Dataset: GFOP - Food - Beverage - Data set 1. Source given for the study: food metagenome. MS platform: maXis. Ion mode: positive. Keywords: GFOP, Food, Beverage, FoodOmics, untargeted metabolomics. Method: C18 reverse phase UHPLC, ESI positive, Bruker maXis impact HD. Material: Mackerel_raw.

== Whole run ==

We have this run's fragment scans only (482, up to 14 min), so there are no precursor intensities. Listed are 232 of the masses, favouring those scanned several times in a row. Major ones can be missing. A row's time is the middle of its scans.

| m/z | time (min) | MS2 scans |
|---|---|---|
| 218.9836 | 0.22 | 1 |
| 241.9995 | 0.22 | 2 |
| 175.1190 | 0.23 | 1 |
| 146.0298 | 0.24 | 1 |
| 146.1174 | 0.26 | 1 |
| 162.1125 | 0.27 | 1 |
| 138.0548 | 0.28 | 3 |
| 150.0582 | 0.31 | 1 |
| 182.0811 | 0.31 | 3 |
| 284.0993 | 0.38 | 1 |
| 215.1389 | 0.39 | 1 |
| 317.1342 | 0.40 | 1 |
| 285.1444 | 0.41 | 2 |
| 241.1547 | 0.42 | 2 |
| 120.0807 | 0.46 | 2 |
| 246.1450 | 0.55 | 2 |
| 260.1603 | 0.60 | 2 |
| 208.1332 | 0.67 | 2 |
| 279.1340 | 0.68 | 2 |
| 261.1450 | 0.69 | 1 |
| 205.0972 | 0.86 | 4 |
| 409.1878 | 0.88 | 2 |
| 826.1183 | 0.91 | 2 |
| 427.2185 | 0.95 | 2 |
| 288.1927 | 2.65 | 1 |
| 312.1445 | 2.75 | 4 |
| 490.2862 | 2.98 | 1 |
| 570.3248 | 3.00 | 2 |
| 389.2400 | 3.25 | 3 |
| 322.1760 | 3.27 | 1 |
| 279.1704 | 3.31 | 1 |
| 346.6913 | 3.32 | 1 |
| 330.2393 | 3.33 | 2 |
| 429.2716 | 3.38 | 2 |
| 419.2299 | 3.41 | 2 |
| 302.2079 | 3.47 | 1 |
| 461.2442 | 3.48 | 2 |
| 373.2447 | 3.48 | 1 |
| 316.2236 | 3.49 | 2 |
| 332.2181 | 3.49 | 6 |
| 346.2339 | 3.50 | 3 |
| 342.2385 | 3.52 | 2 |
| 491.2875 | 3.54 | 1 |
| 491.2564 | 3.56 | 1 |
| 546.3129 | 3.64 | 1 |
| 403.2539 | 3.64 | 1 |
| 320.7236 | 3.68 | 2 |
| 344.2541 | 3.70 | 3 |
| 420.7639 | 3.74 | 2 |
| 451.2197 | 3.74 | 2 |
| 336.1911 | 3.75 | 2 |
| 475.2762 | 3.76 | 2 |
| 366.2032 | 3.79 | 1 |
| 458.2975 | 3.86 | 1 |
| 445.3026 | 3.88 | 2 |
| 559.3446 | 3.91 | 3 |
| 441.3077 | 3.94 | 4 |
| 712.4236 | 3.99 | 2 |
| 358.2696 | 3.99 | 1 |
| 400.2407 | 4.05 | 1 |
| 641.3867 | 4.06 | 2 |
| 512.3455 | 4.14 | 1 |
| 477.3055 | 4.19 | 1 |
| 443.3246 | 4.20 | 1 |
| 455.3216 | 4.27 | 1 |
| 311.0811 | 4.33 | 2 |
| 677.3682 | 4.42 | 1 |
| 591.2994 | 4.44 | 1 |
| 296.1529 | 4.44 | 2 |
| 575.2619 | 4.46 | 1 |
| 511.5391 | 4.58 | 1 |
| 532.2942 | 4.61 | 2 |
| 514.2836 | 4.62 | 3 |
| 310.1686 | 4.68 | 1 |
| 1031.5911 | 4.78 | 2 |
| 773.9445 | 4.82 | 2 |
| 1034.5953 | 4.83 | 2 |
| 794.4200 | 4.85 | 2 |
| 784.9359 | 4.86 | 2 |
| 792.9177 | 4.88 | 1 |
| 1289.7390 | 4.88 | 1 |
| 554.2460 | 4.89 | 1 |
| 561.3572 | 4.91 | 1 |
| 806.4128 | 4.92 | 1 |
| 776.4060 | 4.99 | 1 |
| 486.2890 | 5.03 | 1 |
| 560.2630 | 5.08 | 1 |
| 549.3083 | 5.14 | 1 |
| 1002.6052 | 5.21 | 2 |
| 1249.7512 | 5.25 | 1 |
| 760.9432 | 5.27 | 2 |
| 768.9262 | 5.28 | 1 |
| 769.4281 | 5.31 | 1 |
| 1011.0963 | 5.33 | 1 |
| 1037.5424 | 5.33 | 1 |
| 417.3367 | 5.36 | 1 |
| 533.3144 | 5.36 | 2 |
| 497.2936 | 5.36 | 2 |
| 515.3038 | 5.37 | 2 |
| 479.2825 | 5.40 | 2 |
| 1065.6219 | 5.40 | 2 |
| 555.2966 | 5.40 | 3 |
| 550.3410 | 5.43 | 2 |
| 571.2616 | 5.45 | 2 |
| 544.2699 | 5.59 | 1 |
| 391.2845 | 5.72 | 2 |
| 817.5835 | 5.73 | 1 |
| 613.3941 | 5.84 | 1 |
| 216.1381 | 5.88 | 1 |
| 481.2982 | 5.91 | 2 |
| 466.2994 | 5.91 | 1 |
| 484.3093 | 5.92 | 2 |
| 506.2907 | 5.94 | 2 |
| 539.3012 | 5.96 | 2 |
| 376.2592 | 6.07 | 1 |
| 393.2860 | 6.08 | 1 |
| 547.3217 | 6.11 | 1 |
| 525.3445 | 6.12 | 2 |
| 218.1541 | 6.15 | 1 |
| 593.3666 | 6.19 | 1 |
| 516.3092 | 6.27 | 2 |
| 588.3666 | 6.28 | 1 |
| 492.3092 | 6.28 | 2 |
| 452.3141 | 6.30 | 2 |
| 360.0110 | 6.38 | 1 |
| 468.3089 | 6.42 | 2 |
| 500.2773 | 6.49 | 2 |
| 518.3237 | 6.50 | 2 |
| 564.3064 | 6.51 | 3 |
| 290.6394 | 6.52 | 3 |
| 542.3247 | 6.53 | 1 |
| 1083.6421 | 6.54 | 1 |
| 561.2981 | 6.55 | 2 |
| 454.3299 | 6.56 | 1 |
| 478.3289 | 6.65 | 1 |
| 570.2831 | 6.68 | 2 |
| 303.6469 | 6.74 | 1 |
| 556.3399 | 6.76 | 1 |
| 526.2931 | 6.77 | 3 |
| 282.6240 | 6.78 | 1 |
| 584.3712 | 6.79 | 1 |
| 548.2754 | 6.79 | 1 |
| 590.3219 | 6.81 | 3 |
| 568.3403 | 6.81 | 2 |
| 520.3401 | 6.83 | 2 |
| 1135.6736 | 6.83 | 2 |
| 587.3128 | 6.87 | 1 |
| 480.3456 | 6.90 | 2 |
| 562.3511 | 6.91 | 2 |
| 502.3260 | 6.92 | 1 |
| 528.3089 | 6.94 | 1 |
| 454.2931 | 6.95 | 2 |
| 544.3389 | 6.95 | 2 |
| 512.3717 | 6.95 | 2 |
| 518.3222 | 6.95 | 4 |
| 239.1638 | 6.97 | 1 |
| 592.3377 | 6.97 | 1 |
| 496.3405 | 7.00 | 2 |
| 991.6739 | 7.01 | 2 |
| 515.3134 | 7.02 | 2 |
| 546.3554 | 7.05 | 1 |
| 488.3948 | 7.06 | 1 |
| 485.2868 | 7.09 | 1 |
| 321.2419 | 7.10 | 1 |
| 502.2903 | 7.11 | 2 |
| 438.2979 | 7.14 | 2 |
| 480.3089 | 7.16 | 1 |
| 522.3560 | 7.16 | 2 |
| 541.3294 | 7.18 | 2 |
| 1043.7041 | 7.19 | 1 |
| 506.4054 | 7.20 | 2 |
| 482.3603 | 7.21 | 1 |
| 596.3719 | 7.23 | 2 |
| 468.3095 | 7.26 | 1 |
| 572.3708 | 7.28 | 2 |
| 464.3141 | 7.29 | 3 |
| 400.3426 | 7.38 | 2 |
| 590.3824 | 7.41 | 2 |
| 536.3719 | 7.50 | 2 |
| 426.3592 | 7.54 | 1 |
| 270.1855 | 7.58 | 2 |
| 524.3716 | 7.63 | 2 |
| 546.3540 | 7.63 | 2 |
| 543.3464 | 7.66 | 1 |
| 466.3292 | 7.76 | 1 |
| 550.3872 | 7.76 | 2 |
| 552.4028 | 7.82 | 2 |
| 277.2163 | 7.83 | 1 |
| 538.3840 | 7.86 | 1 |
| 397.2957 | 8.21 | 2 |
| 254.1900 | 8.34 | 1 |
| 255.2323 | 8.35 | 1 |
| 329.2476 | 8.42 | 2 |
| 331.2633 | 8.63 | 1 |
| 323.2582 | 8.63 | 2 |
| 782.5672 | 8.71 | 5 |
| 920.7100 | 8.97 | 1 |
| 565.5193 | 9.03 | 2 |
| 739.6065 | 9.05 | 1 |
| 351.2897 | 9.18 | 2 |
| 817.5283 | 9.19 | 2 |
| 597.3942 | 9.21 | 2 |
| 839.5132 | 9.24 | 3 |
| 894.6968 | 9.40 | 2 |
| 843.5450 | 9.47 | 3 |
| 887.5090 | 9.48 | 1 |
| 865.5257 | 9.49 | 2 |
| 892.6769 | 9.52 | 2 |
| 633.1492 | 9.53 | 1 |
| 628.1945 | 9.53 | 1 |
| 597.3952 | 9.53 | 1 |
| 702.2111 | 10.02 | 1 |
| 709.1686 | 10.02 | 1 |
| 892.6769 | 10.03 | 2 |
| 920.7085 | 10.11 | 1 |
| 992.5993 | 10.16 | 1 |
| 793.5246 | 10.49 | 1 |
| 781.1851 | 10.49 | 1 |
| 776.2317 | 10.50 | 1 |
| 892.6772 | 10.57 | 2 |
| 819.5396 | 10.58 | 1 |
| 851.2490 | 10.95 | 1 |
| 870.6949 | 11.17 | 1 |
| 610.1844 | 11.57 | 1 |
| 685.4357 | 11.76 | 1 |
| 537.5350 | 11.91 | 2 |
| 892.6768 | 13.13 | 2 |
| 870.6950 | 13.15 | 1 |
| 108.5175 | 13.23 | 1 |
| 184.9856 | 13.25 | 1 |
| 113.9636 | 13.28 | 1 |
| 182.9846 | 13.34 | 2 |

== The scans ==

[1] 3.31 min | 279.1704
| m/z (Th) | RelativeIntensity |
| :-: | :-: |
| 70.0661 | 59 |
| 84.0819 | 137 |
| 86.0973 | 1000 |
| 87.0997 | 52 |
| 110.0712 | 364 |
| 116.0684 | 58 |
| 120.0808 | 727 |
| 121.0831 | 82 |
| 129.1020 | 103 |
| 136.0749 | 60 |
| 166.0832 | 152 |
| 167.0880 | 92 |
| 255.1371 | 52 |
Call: Characteristic ions: 120.0808 phenylalanine immonium, 86.0973 leucine/isoleucine immonium. C15H22N2O3, seen as [M+H]+. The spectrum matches H-Leu-Phe-OH, CC(C)CC(N)C(=O)NC(Cc1ccccc1)C(=O)O (MSI level 2). Isomers are not excluded. Belongs to Organic acids and derivatives > Carboxylic acids and derivatives.

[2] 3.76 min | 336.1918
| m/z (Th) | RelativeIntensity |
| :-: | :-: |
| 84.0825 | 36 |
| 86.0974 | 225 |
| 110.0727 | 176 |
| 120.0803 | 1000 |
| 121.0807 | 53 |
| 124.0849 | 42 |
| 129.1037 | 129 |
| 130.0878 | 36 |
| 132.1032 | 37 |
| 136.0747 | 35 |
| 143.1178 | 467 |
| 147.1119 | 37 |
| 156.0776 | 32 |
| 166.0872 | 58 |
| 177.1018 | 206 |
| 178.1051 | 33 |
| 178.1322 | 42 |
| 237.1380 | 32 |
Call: Assigned ions: 177.1018 C10H13N2O+, 166.0872 C9H12NO2+, 143.1178 C7H15N2O+, 120.0803 C8H10N+. [M+H]+ of C17H25N3O4; a weak lead is Gly-Leu-Phe, CC(C)CC(NC(=O)CN)C(=O)NC(Cc1ccccc1)C(=O)O or something close to it. Confidence 0.51.
Structure candidates for C17H25N3O4 [M+H]+, most likely first: Gly-Leu-Phe, CC(C)CC(NC(=O)CN)C(=O)NC(Cc1ccccc1)C(=O)O (29%) | Gly-Phe-Leu, CC(C)CC(NC(=O)C(Cc1ccccc1)NC(=O)CN)C(=O)O (5%) | Gly-Phe-Ile, CCC(C)C(NC(=O)C(Cc1ccccc1)NC(=O)CN)C(=O)O (5%) | Gly-Ile-Phe, CCC(C)C(NC(=O)CN)C(=O)NC(Cc1ccccc1)C(=O)O (5%) | not listed (56%)

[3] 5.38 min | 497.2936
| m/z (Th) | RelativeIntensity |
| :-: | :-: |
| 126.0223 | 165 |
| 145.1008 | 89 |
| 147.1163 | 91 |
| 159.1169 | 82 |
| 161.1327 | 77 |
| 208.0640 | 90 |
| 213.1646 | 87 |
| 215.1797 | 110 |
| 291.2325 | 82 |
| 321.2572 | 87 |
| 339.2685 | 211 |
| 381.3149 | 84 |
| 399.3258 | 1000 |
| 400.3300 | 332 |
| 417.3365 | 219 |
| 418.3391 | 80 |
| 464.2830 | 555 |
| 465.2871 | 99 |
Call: [M+H-2H2O]+ of C27H48O8S: 5b-Cyprinol sulfate, CC(CCCC(CO)COS(=O)(=O)O)C1CCC2C3C(O)CC4CC(O)CCC4(C)C3CC(O)C12C, or an isomer much like it. Confidence 0.95. Class: Steroids and steroid derivatives.
Structure candidates for C27H48O8S [M+H-2H2O]+, most likely first: 5b-Cyprinol sulfate, CC(CCCC(CO)COS(=O)(=O)O)C1CCC2C3C(O)CC4CC(O)CCC4(C)C3CC(O)C12C (29%) | not listed (71%)

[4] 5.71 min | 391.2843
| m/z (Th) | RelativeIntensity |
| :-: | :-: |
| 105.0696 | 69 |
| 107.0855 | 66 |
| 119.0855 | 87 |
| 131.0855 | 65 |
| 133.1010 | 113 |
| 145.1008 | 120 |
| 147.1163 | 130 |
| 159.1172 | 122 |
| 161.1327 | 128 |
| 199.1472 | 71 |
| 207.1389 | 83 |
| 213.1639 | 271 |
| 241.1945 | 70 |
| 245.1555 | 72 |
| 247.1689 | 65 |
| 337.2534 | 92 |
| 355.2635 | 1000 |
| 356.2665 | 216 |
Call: Fragment formulas: 355.2635 C24H35O2+, 213.1639 C16H21+. Level 2: cholic acid | C24H40O5 | [M+H-H2O]+ | CC(CCC(=O)O)C1CCC2C3C(O)CC4CC(O)CCC4(C)C3CC(O)C12C Could also be CC(CCC(=O)O)C1CCC2(O)C3C(O)CC4CC(O)CCC4(C)C3CCC12C.

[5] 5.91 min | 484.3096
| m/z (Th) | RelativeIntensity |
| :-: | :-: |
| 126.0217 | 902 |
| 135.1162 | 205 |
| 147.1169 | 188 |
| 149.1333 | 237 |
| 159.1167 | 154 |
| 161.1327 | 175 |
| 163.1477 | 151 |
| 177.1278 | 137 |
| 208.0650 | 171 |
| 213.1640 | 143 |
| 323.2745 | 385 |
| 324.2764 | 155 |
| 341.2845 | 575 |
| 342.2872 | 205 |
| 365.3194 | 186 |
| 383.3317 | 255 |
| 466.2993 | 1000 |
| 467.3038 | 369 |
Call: Assigned ions: 466.2993 C26H44NO4S+, 341.2845 C24H37O+, 323.2745 C24H35+, 149.1333 C11H17+, 135.1162 C10H15+, 126.0217 C2H8NO3S+. Level 2: Taurolithocholic acid | C26H45NO5S | [M+H]+ | CC(CCC(=O)NCCS(=O)(=O)O)C1CCC2C3CCC4CC(O)CCC4(C)C3CCC12C The isomer CC(CCC(=O)NCCS(=O)(=O)O)C1CCC2C3CCC4CCCCC4(C)C3CC(O)C12C fits about as well. (Lipids and lipid-like molecules / Steroids and steroid derivatives)

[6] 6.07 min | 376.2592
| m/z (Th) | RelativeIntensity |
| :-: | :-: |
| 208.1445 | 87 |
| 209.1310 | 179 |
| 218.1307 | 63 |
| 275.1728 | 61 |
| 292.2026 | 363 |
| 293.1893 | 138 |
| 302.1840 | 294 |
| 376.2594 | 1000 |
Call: Assigned ions: 292.2026 C16H26N3O2+, 208.1445 C11H18N3O+. [M+H]+ of C21H33N3O3; best candidate, uncertain: CC(C)(C)C(=O)Nc1cc(NC(=O)C(C)(C)C)cc(NC(=O)C(C)(C)C)c1.

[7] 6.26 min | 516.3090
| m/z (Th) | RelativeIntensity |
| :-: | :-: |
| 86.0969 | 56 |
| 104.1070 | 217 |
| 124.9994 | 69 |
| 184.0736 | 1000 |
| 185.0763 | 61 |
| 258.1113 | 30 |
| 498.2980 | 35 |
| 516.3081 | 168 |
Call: Assigned ions: 184.0736 C5H15NO4P+, 124.9994 C2H6O4P+, 104.1070 C5H14NO+. Lipid: LPC 18:4 (C26H46NO7P, [M+H]+).

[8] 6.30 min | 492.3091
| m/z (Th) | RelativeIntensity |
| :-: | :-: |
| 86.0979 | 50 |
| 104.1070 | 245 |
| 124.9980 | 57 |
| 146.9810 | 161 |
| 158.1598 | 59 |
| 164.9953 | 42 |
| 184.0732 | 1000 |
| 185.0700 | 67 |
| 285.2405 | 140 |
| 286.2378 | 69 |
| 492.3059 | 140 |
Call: Fragments: 286.2378 C16H32NO3+, 184.0732 C5H15NO4P+, 104.1070 C5H14NO+. Probably LPC 16:2, C24H46NO7P, as [M+H]+. Confidence 0.86.

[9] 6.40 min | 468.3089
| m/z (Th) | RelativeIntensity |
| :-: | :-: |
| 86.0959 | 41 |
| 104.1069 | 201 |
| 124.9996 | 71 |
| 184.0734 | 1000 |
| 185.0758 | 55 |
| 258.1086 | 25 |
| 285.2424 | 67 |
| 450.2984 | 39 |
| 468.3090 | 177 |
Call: Fragment formulas: 184.0734 C5H15NO4P+, 124.9996 C2H6O4P+, 104.1069 C5H14NO+. [M+H]+ of LPC 14:0, C22H46NO7P (rule-based lipid annotation).

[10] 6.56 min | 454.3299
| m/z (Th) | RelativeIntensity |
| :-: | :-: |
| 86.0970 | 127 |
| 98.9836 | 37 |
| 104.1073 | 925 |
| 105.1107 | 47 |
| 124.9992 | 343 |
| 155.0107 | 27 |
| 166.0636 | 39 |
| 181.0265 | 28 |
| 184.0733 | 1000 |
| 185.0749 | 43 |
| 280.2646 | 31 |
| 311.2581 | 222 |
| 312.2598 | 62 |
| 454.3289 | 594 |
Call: Assigned product ions: 311.2581 C19H35O3+, 184.0733 C5H15NO4P+, 124.9992 C2H6O4P+, 104.1073 C5H14NO+. Probably LPC O-14:0, C22H48NO6P, as [M+H]+. Confidence 0.79.

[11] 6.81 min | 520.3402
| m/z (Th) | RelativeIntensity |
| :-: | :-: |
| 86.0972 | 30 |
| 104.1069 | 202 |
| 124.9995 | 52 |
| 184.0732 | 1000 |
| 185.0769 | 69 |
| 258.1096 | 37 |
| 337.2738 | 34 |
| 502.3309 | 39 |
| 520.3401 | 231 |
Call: Assigned ions: 184.0732 C5H15NO4P+, 104.1069 C5H14NO+. Level 3: LPC 18:2 | C26H50NO7P | [M+H]+.

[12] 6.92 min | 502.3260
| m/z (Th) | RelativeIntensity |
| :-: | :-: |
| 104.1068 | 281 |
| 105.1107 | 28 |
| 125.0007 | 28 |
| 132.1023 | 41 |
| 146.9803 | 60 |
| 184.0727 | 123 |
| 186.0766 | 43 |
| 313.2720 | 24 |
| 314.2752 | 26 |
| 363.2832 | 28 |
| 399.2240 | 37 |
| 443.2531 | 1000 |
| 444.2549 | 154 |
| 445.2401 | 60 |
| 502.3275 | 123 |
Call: C24H50NO6P, [M+Na]+: LPC O-16:1 or an isomer (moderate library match). Belongs to ether lysophosphatidylcholine.

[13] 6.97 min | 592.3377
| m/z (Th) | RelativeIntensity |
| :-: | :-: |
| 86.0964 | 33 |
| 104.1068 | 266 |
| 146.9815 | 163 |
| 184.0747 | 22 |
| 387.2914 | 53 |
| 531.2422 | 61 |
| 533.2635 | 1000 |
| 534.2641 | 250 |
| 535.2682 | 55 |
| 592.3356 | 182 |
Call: Losses from the precursor: C3H9N to 533.2635. Fragments: 533.2635 C27H43NaO7P+, 146.9815 C2H5NaO4P+, 104.1068 C5H14NO+. Tentatively the lipid LPC 22:5 (C30H52NO7P, [M+Na]+). Confidence 0.55.

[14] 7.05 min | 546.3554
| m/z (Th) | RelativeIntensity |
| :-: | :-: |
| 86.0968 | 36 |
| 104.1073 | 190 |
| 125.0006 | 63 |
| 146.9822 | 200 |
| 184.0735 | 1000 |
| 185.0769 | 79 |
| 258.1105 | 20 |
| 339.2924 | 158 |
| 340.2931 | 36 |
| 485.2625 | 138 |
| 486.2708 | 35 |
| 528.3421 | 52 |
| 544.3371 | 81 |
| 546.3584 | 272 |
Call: Assigned product ions: 184.0735 C5H15NO4P+, 104.1073 C5H14NO+. Probably LPC 20:3, C28H52NO7P, as [M+H]+. Confidence 0.72.

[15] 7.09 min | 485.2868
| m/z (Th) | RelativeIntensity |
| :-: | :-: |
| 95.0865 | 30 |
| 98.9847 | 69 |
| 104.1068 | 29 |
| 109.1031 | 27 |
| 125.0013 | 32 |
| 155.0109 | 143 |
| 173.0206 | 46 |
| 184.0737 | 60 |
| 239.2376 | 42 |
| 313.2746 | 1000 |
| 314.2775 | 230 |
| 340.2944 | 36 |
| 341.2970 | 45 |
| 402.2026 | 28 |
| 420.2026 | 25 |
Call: Peaks explained: 313.2746 C19H37O3+, 173.0206 C3H10O6P+, 155.0109 C3H8O5P+. [M+H]+ of LPG 16:0, C22H45O9P; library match, given at the level the spectrum supports.

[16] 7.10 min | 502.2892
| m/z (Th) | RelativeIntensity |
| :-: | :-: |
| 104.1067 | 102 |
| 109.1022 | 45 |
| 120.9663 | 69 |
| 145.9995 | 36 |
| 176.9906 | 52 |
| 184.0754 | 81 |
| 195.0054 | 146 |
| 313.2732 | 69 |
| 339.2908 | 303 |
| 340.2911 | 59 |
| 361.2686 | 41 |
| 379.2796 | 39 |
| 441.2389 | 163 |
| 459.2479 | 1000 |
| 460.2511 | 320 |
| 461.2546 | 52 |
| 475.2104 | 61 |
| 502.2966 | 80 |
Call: Peaks explained: 459.2479 C21H41NaO7P+, 441.2389 C21H39NaO6P+. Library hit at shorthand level: LPE 18:1 | C23H46NO7P | [M+Na]+.

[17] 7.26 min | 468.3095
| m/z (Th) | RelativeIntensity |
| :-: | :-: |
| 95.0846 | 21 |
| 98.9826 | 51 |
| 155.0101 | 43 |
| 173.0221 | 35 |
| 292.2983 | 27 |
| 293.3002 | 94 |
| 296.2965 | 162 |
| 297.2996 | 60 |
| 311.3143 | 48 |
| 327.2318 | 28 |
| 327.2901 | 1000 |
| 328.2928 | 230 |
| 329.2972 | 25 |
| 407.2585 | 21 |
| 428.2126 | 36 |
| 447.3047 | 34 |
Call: Assigned ions: 327.2901 C20H39O3+, 155.0101 C3H8O5P+. Lipid: LPE 17:0 (C22H46NO7P, [M+H]+).

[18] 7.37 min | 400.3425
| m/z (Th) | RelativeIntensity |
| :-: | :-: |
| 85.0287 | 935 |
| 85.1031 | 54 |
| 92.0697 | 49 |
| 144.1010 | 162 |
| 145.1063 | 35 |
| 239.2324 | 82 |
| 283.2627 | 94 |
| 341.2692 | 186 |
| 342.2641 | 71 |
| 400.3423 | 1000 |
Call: Assigned product ions: 341.2692 C20H37O4+, 85.0287 C4H5O2+. [M+H]+ of CAR 16:0, C23H45NO4 (rule-based lipid annotation).

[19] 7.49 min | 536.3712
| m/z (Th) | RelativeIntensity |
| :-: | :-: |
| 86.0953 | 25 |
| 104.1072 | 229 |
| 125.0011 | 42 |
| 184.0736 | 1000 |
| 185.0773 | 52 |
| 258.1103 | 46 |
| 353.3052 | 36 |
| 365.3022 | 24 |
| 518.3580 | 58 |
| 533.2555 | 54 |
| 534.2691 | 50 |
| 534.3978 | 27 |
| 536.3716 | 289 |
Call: Assigned product ions: 258.1103 C8H21NO6P+, 184.0736 C5H15NO4P+, 104.1072 C5H14NO+. LPC 19:1, C27H54NO7P, [M+H]+; lysophosphatidylcholine by its class-specific fragments.

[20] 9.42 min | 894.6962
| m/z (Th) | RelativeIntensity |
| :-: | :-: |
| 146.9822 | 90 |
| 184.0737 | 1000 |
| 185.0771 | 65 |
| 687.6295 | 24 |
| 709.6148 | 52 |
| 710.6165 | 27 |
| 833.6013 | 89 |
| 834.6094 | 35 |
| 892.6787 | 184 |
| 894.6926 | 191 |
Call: Peaks explained: 709.6148 C47H81O4+, 184.0737 C5H15NO4P+. Probably PC 44:4, C52H96NO8P, as [M+H]+. Confidence 0.80.

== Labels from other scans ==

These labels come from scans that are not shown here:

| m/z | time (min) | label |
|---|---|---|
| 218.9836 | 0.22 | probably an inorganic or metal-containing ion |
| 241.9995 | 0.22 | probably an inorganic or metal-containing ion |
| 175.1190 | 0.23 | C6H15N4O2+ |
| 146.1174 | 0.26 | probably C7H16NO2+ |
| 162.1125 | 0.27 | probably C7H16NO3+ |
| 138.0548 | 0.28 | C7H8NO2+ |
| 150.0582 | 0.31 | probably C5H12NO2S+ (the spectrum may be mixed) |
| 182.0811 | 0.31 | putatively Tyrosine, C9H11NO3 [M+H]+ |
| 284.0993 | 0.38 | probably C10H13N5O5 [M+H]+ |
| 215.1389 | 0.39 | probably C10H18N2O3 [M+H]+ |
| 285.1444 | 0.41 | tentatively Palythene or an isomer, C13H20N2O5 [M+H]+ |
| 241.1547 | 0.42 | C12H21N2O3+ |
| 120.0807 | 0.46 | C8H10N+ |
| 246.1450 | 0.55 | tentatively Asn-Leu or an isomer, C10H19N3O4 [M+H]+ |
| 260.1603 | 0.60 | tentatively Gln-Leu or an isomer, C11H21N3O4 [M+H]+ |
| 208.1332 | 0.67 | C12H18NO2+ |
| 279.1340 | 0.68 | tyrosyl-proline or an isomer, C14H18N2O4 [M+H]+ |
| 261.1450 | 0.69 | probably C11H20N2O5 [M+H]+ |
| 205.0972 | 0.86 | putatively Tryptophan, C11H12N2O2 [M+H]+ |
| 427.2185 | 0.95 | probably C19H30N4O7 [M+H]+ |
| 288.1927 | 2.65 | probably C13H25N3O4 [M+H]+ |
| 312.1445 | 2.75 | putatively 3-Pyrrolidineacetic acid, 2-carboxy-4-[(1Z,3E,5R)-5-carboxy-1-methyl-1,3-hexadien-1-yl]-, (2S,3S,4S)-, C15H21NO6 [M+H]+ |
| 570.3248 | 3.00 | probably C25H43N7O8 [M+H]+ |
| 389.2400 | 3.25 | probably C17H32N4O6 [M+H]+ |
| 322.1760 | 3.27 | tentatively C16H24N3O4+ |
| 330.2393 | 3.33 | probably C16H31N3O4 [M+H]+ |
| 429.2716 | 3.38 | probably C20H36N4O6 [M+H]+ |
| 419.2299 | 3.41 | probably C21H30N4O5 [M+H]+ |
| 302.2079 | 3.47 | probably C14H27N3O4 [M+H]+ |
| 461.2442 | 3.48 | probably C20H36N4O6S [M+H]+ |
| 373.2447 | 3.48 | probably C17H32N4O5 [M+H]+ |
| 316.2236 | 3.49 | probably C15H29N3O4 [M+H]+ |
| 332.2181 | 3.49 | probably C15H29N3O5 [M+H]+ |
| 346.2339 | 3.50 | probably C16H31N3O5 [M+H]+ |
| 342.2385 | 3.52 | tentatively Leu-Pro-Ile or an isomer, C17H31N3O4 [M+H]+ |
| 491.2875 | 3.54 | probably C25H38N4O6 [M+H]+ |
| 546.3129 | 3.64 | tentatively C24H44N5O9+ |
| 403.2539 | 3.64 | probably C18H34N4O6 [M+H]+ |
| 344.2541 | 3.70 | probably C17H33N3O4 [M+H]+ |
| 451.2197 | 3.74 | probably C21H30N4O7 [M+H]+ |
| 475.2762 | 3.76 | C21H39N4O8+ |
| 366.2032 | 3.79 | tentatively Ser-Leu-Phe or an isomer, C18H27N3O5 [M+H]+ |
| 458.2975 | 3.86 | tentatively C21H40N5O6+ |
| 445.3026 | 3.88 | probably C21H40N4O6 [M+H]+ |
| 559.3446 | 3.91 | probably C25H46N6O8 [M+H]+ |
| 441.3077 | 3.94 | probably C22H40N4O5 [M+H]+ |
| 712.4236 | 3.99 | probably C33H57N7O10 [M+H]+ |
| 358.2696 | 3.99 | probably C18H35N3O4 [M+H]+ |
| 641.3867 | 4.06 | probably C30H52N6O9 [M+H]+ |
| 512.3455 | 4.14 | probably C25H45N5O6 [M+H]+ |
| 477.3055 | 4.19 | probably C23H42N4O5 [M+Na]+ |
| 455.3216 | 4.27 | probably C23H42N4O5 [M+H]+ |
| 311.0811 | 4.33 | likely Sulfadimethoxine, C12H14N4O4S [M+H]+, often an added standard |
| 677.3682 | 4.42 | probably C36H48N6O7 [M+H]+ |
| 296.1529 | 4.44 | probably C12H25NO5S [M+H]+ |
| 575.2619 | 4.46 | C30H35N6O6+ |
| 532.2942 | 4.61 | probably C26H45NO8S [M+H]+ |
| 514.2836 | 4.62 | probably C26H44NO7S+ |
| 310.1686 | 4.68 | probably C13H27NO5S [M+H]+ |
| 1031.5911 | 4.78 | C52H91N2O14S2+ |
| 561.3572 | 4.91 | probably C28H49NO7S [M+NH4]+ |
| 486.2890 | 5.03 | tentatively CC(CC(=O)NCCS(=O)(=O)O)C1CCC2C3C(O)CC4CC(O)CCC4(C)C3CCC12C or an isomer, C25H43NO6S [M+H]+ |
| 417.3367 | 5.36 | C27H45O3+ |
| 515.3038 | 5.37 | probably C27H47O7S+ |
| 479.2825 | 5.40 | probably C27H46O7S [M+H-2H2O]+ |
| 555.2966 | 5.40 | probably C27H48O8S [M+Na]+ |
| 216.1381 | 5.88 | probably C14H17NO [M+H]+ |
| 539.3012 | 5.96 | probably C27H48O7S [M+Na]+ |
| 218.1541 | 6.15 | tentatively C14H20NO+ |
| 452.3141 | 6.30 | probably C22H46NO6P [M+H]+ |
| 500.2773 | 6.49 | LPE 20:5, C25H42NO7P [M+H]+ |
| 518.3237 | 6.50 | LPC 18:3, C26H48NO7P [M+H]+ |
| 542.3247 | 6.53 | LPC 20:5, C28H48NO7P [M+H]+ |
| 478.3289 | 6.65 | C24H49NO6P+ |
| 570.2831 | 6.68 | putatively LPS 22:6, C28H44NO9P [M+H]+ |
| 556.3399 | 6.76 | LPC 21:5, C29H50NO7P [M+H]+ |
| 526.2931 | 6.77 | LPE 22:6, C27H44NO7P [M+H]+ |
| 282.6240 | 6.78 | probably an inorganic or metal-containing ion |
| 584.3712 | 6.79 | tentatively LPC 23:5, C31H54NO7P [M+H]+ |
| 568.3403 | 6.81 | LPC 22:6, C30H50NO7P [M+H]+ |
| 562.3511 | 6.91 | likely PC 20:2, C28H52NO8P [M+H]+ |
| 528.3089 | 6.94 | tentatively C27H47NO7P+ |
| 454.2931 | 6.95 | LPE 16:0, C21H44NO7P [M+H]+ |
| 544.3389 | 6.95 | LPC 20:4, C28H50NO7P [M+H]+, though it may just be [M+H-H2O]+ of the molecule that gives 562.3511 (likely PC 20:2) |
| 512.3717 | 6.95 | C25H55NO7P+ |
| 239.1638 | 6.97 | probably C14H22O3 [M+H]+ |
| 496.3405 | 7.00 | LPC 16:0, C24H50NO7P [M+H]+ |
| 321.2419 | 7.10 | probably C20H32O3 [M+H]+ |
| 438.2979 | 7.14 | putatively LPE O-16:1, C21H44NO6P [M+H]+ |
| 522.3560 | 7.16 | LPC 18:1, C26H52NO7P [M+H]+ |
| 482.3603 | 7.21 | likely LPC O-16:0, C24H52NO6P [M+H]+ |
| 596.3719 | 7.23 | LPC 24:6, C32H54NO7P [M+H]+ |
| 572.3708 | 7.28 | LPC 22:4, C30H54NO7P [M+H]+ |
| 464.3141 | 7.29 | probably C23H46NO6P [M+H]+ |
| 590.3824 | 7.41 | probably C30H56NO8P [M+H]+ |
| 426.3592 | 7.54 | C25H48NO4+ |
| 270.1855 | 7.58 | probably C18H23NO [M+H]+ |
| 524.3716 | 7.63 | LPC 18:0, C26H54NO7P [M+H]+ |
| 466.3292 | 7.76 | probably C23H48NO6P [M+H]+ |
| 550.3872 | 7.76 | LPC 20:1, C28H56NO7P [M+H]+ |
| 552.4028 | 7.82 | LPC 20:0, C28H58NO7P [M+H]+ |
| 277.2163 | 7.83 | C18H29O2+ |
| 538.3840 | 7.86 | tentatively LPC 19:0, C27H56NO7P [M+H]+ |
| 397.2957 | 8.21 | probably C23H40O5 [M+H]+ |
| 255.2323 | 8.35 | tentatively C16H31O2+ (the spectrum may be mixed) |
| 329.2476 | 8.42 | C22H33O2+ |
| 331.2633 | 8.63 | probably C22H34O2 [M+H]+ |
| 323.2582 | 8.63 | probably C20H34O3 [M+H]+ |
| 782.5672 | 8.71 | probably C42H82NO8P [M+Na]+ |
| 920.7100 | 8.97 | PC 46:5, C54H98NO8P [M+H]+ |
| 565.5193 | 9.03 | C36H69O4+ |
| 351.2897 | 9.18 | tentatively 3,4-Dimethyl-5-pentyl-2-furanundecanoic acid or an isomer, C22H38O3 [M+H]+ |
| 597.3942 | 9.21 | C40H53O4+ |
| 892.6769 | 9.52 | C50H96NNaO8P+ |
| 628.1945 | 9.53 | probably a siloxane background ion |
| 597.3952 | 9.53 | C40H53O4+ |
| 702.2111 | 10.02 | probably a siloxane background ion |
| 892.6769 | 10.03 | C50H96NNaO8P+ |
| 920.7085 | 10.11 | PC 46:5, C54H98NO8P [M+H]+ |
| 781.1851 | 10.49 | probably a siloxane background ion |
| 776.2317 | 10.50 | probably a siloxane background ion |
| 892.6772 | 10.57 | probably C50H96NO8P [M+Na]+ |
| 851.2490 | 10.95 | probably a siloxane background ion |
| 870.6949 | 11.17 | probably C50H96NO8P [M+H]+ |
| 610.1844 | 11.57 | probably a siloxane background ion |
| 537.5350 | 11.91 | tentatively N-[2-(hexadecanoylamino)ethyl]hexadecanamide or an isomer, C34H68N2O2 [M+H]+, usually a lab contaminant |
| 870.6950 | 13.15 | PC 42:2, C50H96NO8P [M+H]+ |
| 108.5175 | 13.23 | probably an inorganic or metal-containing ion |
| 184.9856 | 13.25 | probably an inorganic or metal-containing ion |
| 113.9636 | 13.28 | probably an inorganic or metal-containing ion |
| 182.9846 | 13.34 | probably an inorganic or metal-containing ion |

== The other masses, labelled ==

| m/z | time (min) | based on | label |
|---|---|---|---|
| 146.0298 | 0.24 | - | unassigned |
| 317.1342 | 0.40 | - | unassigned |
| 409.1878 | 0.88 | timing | probably [2M+H]+ of the molecule that gives 205.0972 (putatively Tryptophan) |
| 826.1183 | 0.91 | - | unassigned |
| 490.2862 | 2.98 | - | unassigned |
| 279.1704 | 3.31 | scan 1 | putatively H-Leu-Phe-OH or an isomer, C15H22N2O3 [M+H]+ |
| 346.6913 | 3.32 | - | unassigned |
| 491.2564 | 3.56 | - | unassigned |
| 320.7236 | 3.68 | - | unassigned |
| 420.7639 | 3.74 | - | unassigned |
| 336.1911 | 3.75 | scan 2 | tentatively Gly-Leu-Phe or an isomer, C17H25N3O4 [M+H]+ |
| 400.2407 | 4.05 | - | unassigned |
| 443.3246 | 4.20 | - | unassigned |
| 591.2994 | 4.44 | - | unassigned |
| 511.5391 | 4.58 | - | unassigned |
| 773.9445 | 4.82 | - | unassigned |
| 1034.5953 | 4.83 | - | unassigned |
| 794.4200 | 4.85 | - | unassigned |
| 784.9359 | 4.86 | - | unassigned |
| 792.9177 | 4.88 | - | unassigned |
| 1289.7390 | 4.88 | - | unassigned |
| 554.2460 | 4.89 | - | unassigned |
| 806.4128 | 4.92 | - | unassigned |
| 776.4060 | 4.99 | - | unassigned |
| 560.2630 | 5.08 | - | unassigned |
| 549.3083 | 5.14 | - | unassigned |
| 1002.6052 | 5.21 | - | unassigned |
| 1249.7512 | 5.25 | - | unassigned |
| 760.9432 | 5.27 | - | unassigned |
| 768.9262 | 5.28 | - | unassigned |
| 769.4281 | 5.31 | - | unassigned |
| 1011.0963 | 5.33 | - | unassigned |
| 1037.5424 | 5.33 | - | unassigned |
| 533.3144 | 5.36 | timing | probably [M+H]+ of the molecule that gives 555.2966 (C27H48O8S) |
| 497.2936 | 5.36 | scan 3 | 5b-Cyprinol sulfate or an isomer, C27H48O8S [M+H-2H2O]+ |
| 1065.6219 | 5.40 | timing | probably [2M+H]+ of the molecule that gives 497.2936 (5b-Cyprinol sulfate or an isomer) |
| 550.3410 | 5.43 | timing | probably [M+NH4]+ of the molecule that gives 497.2936 (5b-Cyprinol sulfate or an isomer) |
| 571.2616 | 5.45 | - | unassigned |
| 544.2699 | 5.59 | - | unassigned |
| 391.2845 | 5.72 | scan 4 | putatively cholic acid or an isomer, C24H40O5 [M+H-H2O]+ |
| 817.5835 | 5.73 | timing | probably [2M+H]+ of the molecule that gives 391.2845 (putatively cholic acid or an isomer) |
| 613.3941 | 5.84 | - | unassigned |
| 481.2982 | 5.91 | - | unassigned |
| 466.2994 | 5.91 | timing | probably [M+H-H2O]+ of the molecule that gives 484.3093 (putatively Taurolithocholic acid or an isomer) |
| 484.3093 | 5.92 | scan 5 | putatively Taurolithocholic acid or an isomer, C26H45NO5S [M+H]+ |
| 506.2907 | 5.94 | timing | probably [M+Na]+ of the molecule that gives 484.3093 (putatively Taurolithocholic acid or an isomer) |
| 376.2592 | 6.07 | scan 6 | tentatively CC(C)(C)C(=O)Nc1cc(NC(=O)C(C)(C)C)cc(NC(=O)C(C)(C)C)c1, C21H33N3O3 [M+H]+, usually a lab contaminant |
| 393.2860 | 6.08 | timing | probably [M+NH4]+ of the molecule that gives 376.2592 (C21H33N3O3), usually a lab contaminant |
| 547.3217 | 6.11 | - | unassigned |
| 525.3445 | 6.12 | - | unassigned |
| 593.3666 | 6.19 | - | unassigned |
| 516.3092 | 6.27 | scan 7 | LPC 18:4, C26H46NO7P [M+H]+ |
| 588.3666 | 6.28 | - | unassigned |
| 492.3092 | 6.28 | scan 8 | likely LPC 16:2, C24H46NO7P [M+H]+ |
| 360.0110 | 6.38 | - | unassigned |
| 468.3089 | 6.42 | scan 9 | LPC 14:0, C22H46NO7P [M+H]+ |
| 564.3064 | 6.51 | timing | probably [M+Na]+ of the molecule that gives 542.3247 (LPC 20:5) |
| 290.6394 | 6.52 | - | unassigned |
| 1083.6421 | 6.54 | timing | probably [2M+H]+ of the molecule that gives 542.3247 (LPC 20:5) |
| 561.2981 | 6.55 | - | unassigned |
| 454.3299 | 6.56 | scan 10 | likely LPC O-14:0, C22H48NO6P [M+H]+ |
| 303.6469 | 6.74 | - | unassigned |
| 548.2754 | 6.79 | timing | probably [M+Na]+ of the molecule that gives 526.2931 (LPE 22:6) |
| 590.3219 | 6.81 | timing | probably [M+Na]+ of the molecule that gives 568.3403 (LPC 22:6) |
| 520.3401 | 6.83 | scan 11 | LPC 18:2, C26H50NO7P [M+H]+ |
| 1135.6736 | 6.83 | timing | probably [2M+H]+ of the molecule that gives 568.3403 (LPC 22:6) |
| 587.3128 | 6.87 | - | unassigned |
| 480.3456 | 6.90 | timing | probably [M+H]+ of the molecule that gives 502.3260 (tentatively LPC O-16:1 or an isomer) |
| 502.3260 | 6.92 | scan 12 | tentatively LPC O-16:1 or an isomer, C24H50NO6P [M+Na]+ |
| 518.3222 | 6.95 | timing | probably [M+Na]+ of the molecule that gives 496.3405 (LPC 16:0) |
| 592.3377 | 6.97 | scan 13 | tentatively LPC 22:5, C30H52NO7P [M+Na]+ |
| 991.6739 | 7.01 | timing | probably [2M+H]+ of the molecule that gives 496.3405 (LPC 16:0) |
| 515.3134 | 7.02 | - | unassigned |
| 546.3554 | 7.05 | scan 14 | likely LPC 20:3, C28H52NO7P [M+H]+ |
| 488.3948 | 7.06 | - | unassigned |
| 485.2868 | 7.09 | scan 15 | putatively LPG 16:0, C22H45O9P [M+H]+ |
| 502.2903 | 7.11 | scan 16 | putatively LPE 18:1, C23H46NO7P [M+Na]+ |
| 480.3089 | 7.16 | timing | probably [M+H]+ of the molecule that gives 502.2903 (putatively LPE 18:1) |
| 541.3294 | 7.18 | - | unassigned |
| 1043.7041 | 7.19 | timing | probably [2M+H]+ of the molecule that gives 522.3560 (LPC 18:1) |
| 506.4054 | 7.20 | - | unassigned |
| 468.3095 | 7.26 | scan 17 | LPE 17:0, C22H46NO7P [M+H]+ |
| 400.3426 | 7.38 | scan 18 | CAR 16:0, C23H45NO4 [M+H]+ |
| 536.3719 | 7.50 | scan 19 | LPC 19:1, C27H54NO7P [M+H]+ |
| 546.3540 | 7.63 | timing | probably [M+Na]+ of the molecule that gives 524.3716 (LPC 18:0) |
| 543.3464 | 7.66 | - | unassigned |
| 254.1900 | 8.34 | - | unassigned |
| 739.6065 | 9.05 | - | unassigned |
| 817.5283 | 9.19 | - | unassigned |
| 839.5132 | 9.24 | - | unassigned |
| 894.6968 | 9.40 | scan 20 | likely PC 44:4, C52H96NO8P [M+H]+ |
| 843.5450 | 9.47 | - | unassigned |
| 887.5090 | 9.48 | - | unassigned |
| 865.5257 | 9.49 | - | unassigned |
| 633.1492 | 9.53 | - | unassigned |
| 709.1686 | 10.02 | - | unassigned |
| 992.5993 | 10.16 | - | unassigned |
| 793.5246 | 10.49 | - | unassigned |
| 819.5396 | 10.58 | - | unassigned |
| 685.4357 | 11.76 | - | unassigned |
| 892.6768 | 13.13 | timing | probably [M+Na]+ of the molecule that gives 870.6950 (PC 42:2) |

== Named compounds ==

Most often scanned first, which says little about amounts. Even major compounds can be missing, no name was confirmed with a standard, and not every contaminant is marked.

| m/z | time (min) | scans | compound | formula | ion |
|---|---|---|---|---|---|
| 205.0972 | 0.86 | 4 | putatively Tryptophan | C11H12N2O2 | [M+H]+ |
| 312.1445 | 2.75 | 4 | putatively 3-Pyrrolidineacetic acid, 2-carboxy-4-[(1Z,3E,5R)-5-carboxy-1-methyl-1,3-hexadien-1-yl]-, (2S,3S,4S)- | C15H21NO6 | [M+H]+ |
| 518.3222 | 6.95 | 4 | LPC 16:0 | C24H50NO7P | probably [M+Na]+ |
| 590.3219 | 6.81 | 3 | LPC 22:6 | C30H50NO7P | probably [M+Na]+ |
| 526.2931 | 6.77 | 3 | LPE 22:6 | C27H44NO7P | [M+H]+ |
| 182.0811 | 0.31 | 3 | putatively Tyrosine | C9H11NO3 | [M+H]+ |
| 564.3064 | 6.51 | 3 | LPC 20:5 | C28H48NO7P | probably [M+Na]+ |
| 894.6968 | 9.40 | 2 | likely PC 44:4 | C52H96NO8P | [M+H]+ |
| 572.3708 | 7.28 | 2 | LPC 22:4 | C30H54NO7P | [M+H]+ |
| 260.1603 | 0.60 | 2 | tentatively Gln-Leu or an isomer | C11H21N3O4 | [M+H]+ |
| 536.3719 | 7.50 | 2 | LPC 19:1 | C27H54NO7P | [M+H]+ |
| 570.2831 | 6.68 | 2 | putatively LPS 22:6 | C28H44NO9P | [M+H]+ |
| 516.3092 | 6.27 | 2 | LPC 18:4 | C26H46NO7P | [M+H]+ |
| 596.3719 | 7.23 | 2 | LPC 24:6 | C32H54NO7P | [M+H]+ |
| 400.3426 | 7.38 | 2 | CAR 16:0 | C23H45NO4 | [M+H]+ |
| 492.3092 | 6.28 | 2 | likely LPC 16:2 | C24H46NO7P | [M+H]+ |
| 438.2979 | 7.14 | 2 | putatively LPE O-16:1 | C21H44NO6P | [M+H]+ |
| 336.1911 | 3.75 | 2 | tentatively Gly-Leu-Phe or an isomer | C17H25N3O4 | [M+H]+ |
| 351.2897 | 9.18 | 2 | tentatively 3,4-Dimethyl-5-pentyl-2-furanundecanoic acid or an isomer | C22H38O3 | [M+H]+ |
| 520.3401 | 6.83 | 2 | LPC 18:2 | C26H50NO7P | [M+H]+ |
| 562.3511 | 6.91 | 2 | likely PC 20:2 | C28H52NO8P | [M+H]+ |
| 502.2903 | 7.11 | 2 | putatively LPE 18:1 | C23H46NO7P | [M+Na]+ |
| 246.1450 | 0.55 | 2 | tentatively Asn-Leu or an isomer | C10H19N3O4 | [M+H]+ |
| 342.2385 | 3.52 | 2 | tentatively Leu-Pro-Ile or an isomer | C17H31N3O4 | [M+H]+ |
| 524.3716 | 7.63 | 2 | LPC 18:0 | C26H54NO7P | [M+H]+ |
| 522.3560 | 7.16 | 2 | LPC 18:1 | C26H52NO7P | [M+H]+ |
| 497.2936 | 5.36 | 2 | 5b-Cyprinol sulfate or an isomer | C27H48O8S | [M+H-2H2O]+ |
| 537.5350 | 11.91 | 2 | tentatively N-[2-(hexadecanoylamino)ethyl]hexadecanamide or an isomer, usually a lab contaminant | C34H68N2O2 | [M+H]+ |
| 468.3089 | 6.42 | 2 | LPC 14:0 | C22H46NO7P | [M+H]+ |
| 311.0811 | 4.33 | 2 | likely Sulfadimethoxine, often an added standard | C12H14N4O4S | [M+H]+ |
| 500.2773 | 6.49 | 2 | LPE 20:5 | C25H42NO7P | [M+H]+ |
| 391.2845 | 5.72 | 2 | putatively cholic acid or an isomer | C24H40O5 | [M+H-H2O]+ |
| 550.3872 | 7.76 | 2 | LPC 20:1 | C28H56NO7P | [M+H]+ |
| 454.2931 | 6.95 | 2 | LPE 16:0 | C21H44NO7P | [M+H]+ |
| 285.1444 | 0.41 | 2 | tentatively Palythene or an isomer | C13H20N2O5 | [M+H]+ |
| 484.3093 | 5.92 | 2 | putatively Taurolithocholic acid or an isomer | C26H45NO5S | [M+H]+ |
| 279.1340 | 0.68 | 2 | tyrosyl-proline or an isomer | C14H18N2O4 | [M+H]+ |
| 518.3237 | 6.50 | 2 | LPC 18:3 | C26H48NO7P | [M+H]+ |
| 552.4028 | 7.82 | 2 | LPC 20:0 | C28H58NO7P | [M+H]+ |
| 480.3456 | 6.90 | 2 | tentatively LPC O-16:1 or an isomer | C24H50NO6P | probably [M+H]+ |
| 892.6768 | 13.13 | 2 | PC 42:2 | C50H96NO8P | probably [M+Na]+ |
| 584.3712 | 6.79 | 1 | tentatively LPC 23:5 | C31H54NO7P | [M+H]+ |
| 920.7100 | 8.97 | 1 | PC 46:5 | C54H98NO8P | [M+H]+ |
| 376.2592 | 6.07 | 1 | tentatively CC(C)(C)C(=O)Nc1cc(NC(=O)C(C)(C)C)cc(NC(=O)C(C)(C)C)c1, usually a lab contaminant | C21H33N3O3 | [M+H]+ |
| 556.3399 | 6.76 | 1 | LPC 21:5 | C29H50NO7P | [M+H]+ |
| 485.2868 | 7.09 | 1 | putatively LPG 16:0 | C22H45O9P | [M+H]+ |
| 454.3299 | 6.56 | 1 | likely LPC O-14:0 | C22H48NO6P | [M+H]+ |
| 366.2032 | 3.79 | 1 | tentatively Ser-Leu-Phe or an isomer | C18H27N3O5 | [M+H]+ |
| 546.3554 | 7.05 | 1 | likely LPC 20:3 | C28H52NO7P | [M+H]+ |
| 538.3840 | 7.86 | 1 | tentatively LPC 19:0 | C27H56NO7P | [M+H]+ |
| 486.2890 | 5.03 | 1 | tentatively CC(CC(=O)NCCS(=O)(=O)O)C1CCC2C3C(O)CC4CC(O)CCC4(C)C3CCC12C or an isomer | C25H43NO6S | [M+H]+ |
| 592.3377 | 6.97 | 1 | tentatively LPC 22:5 | C30H52NO7P | [M+Na]+ |
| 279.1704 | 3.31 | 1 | putatively H-Leu-Phe-OH or an isomer | C15H22N2O3 | [M+H]+ |
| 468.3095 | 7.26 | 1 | LPE 17:0 | C22H46NO7P | [M+H]+ |
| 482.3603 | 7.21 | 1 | likely LPC O-16:0 | C24H52NO6P | [M+H]+ |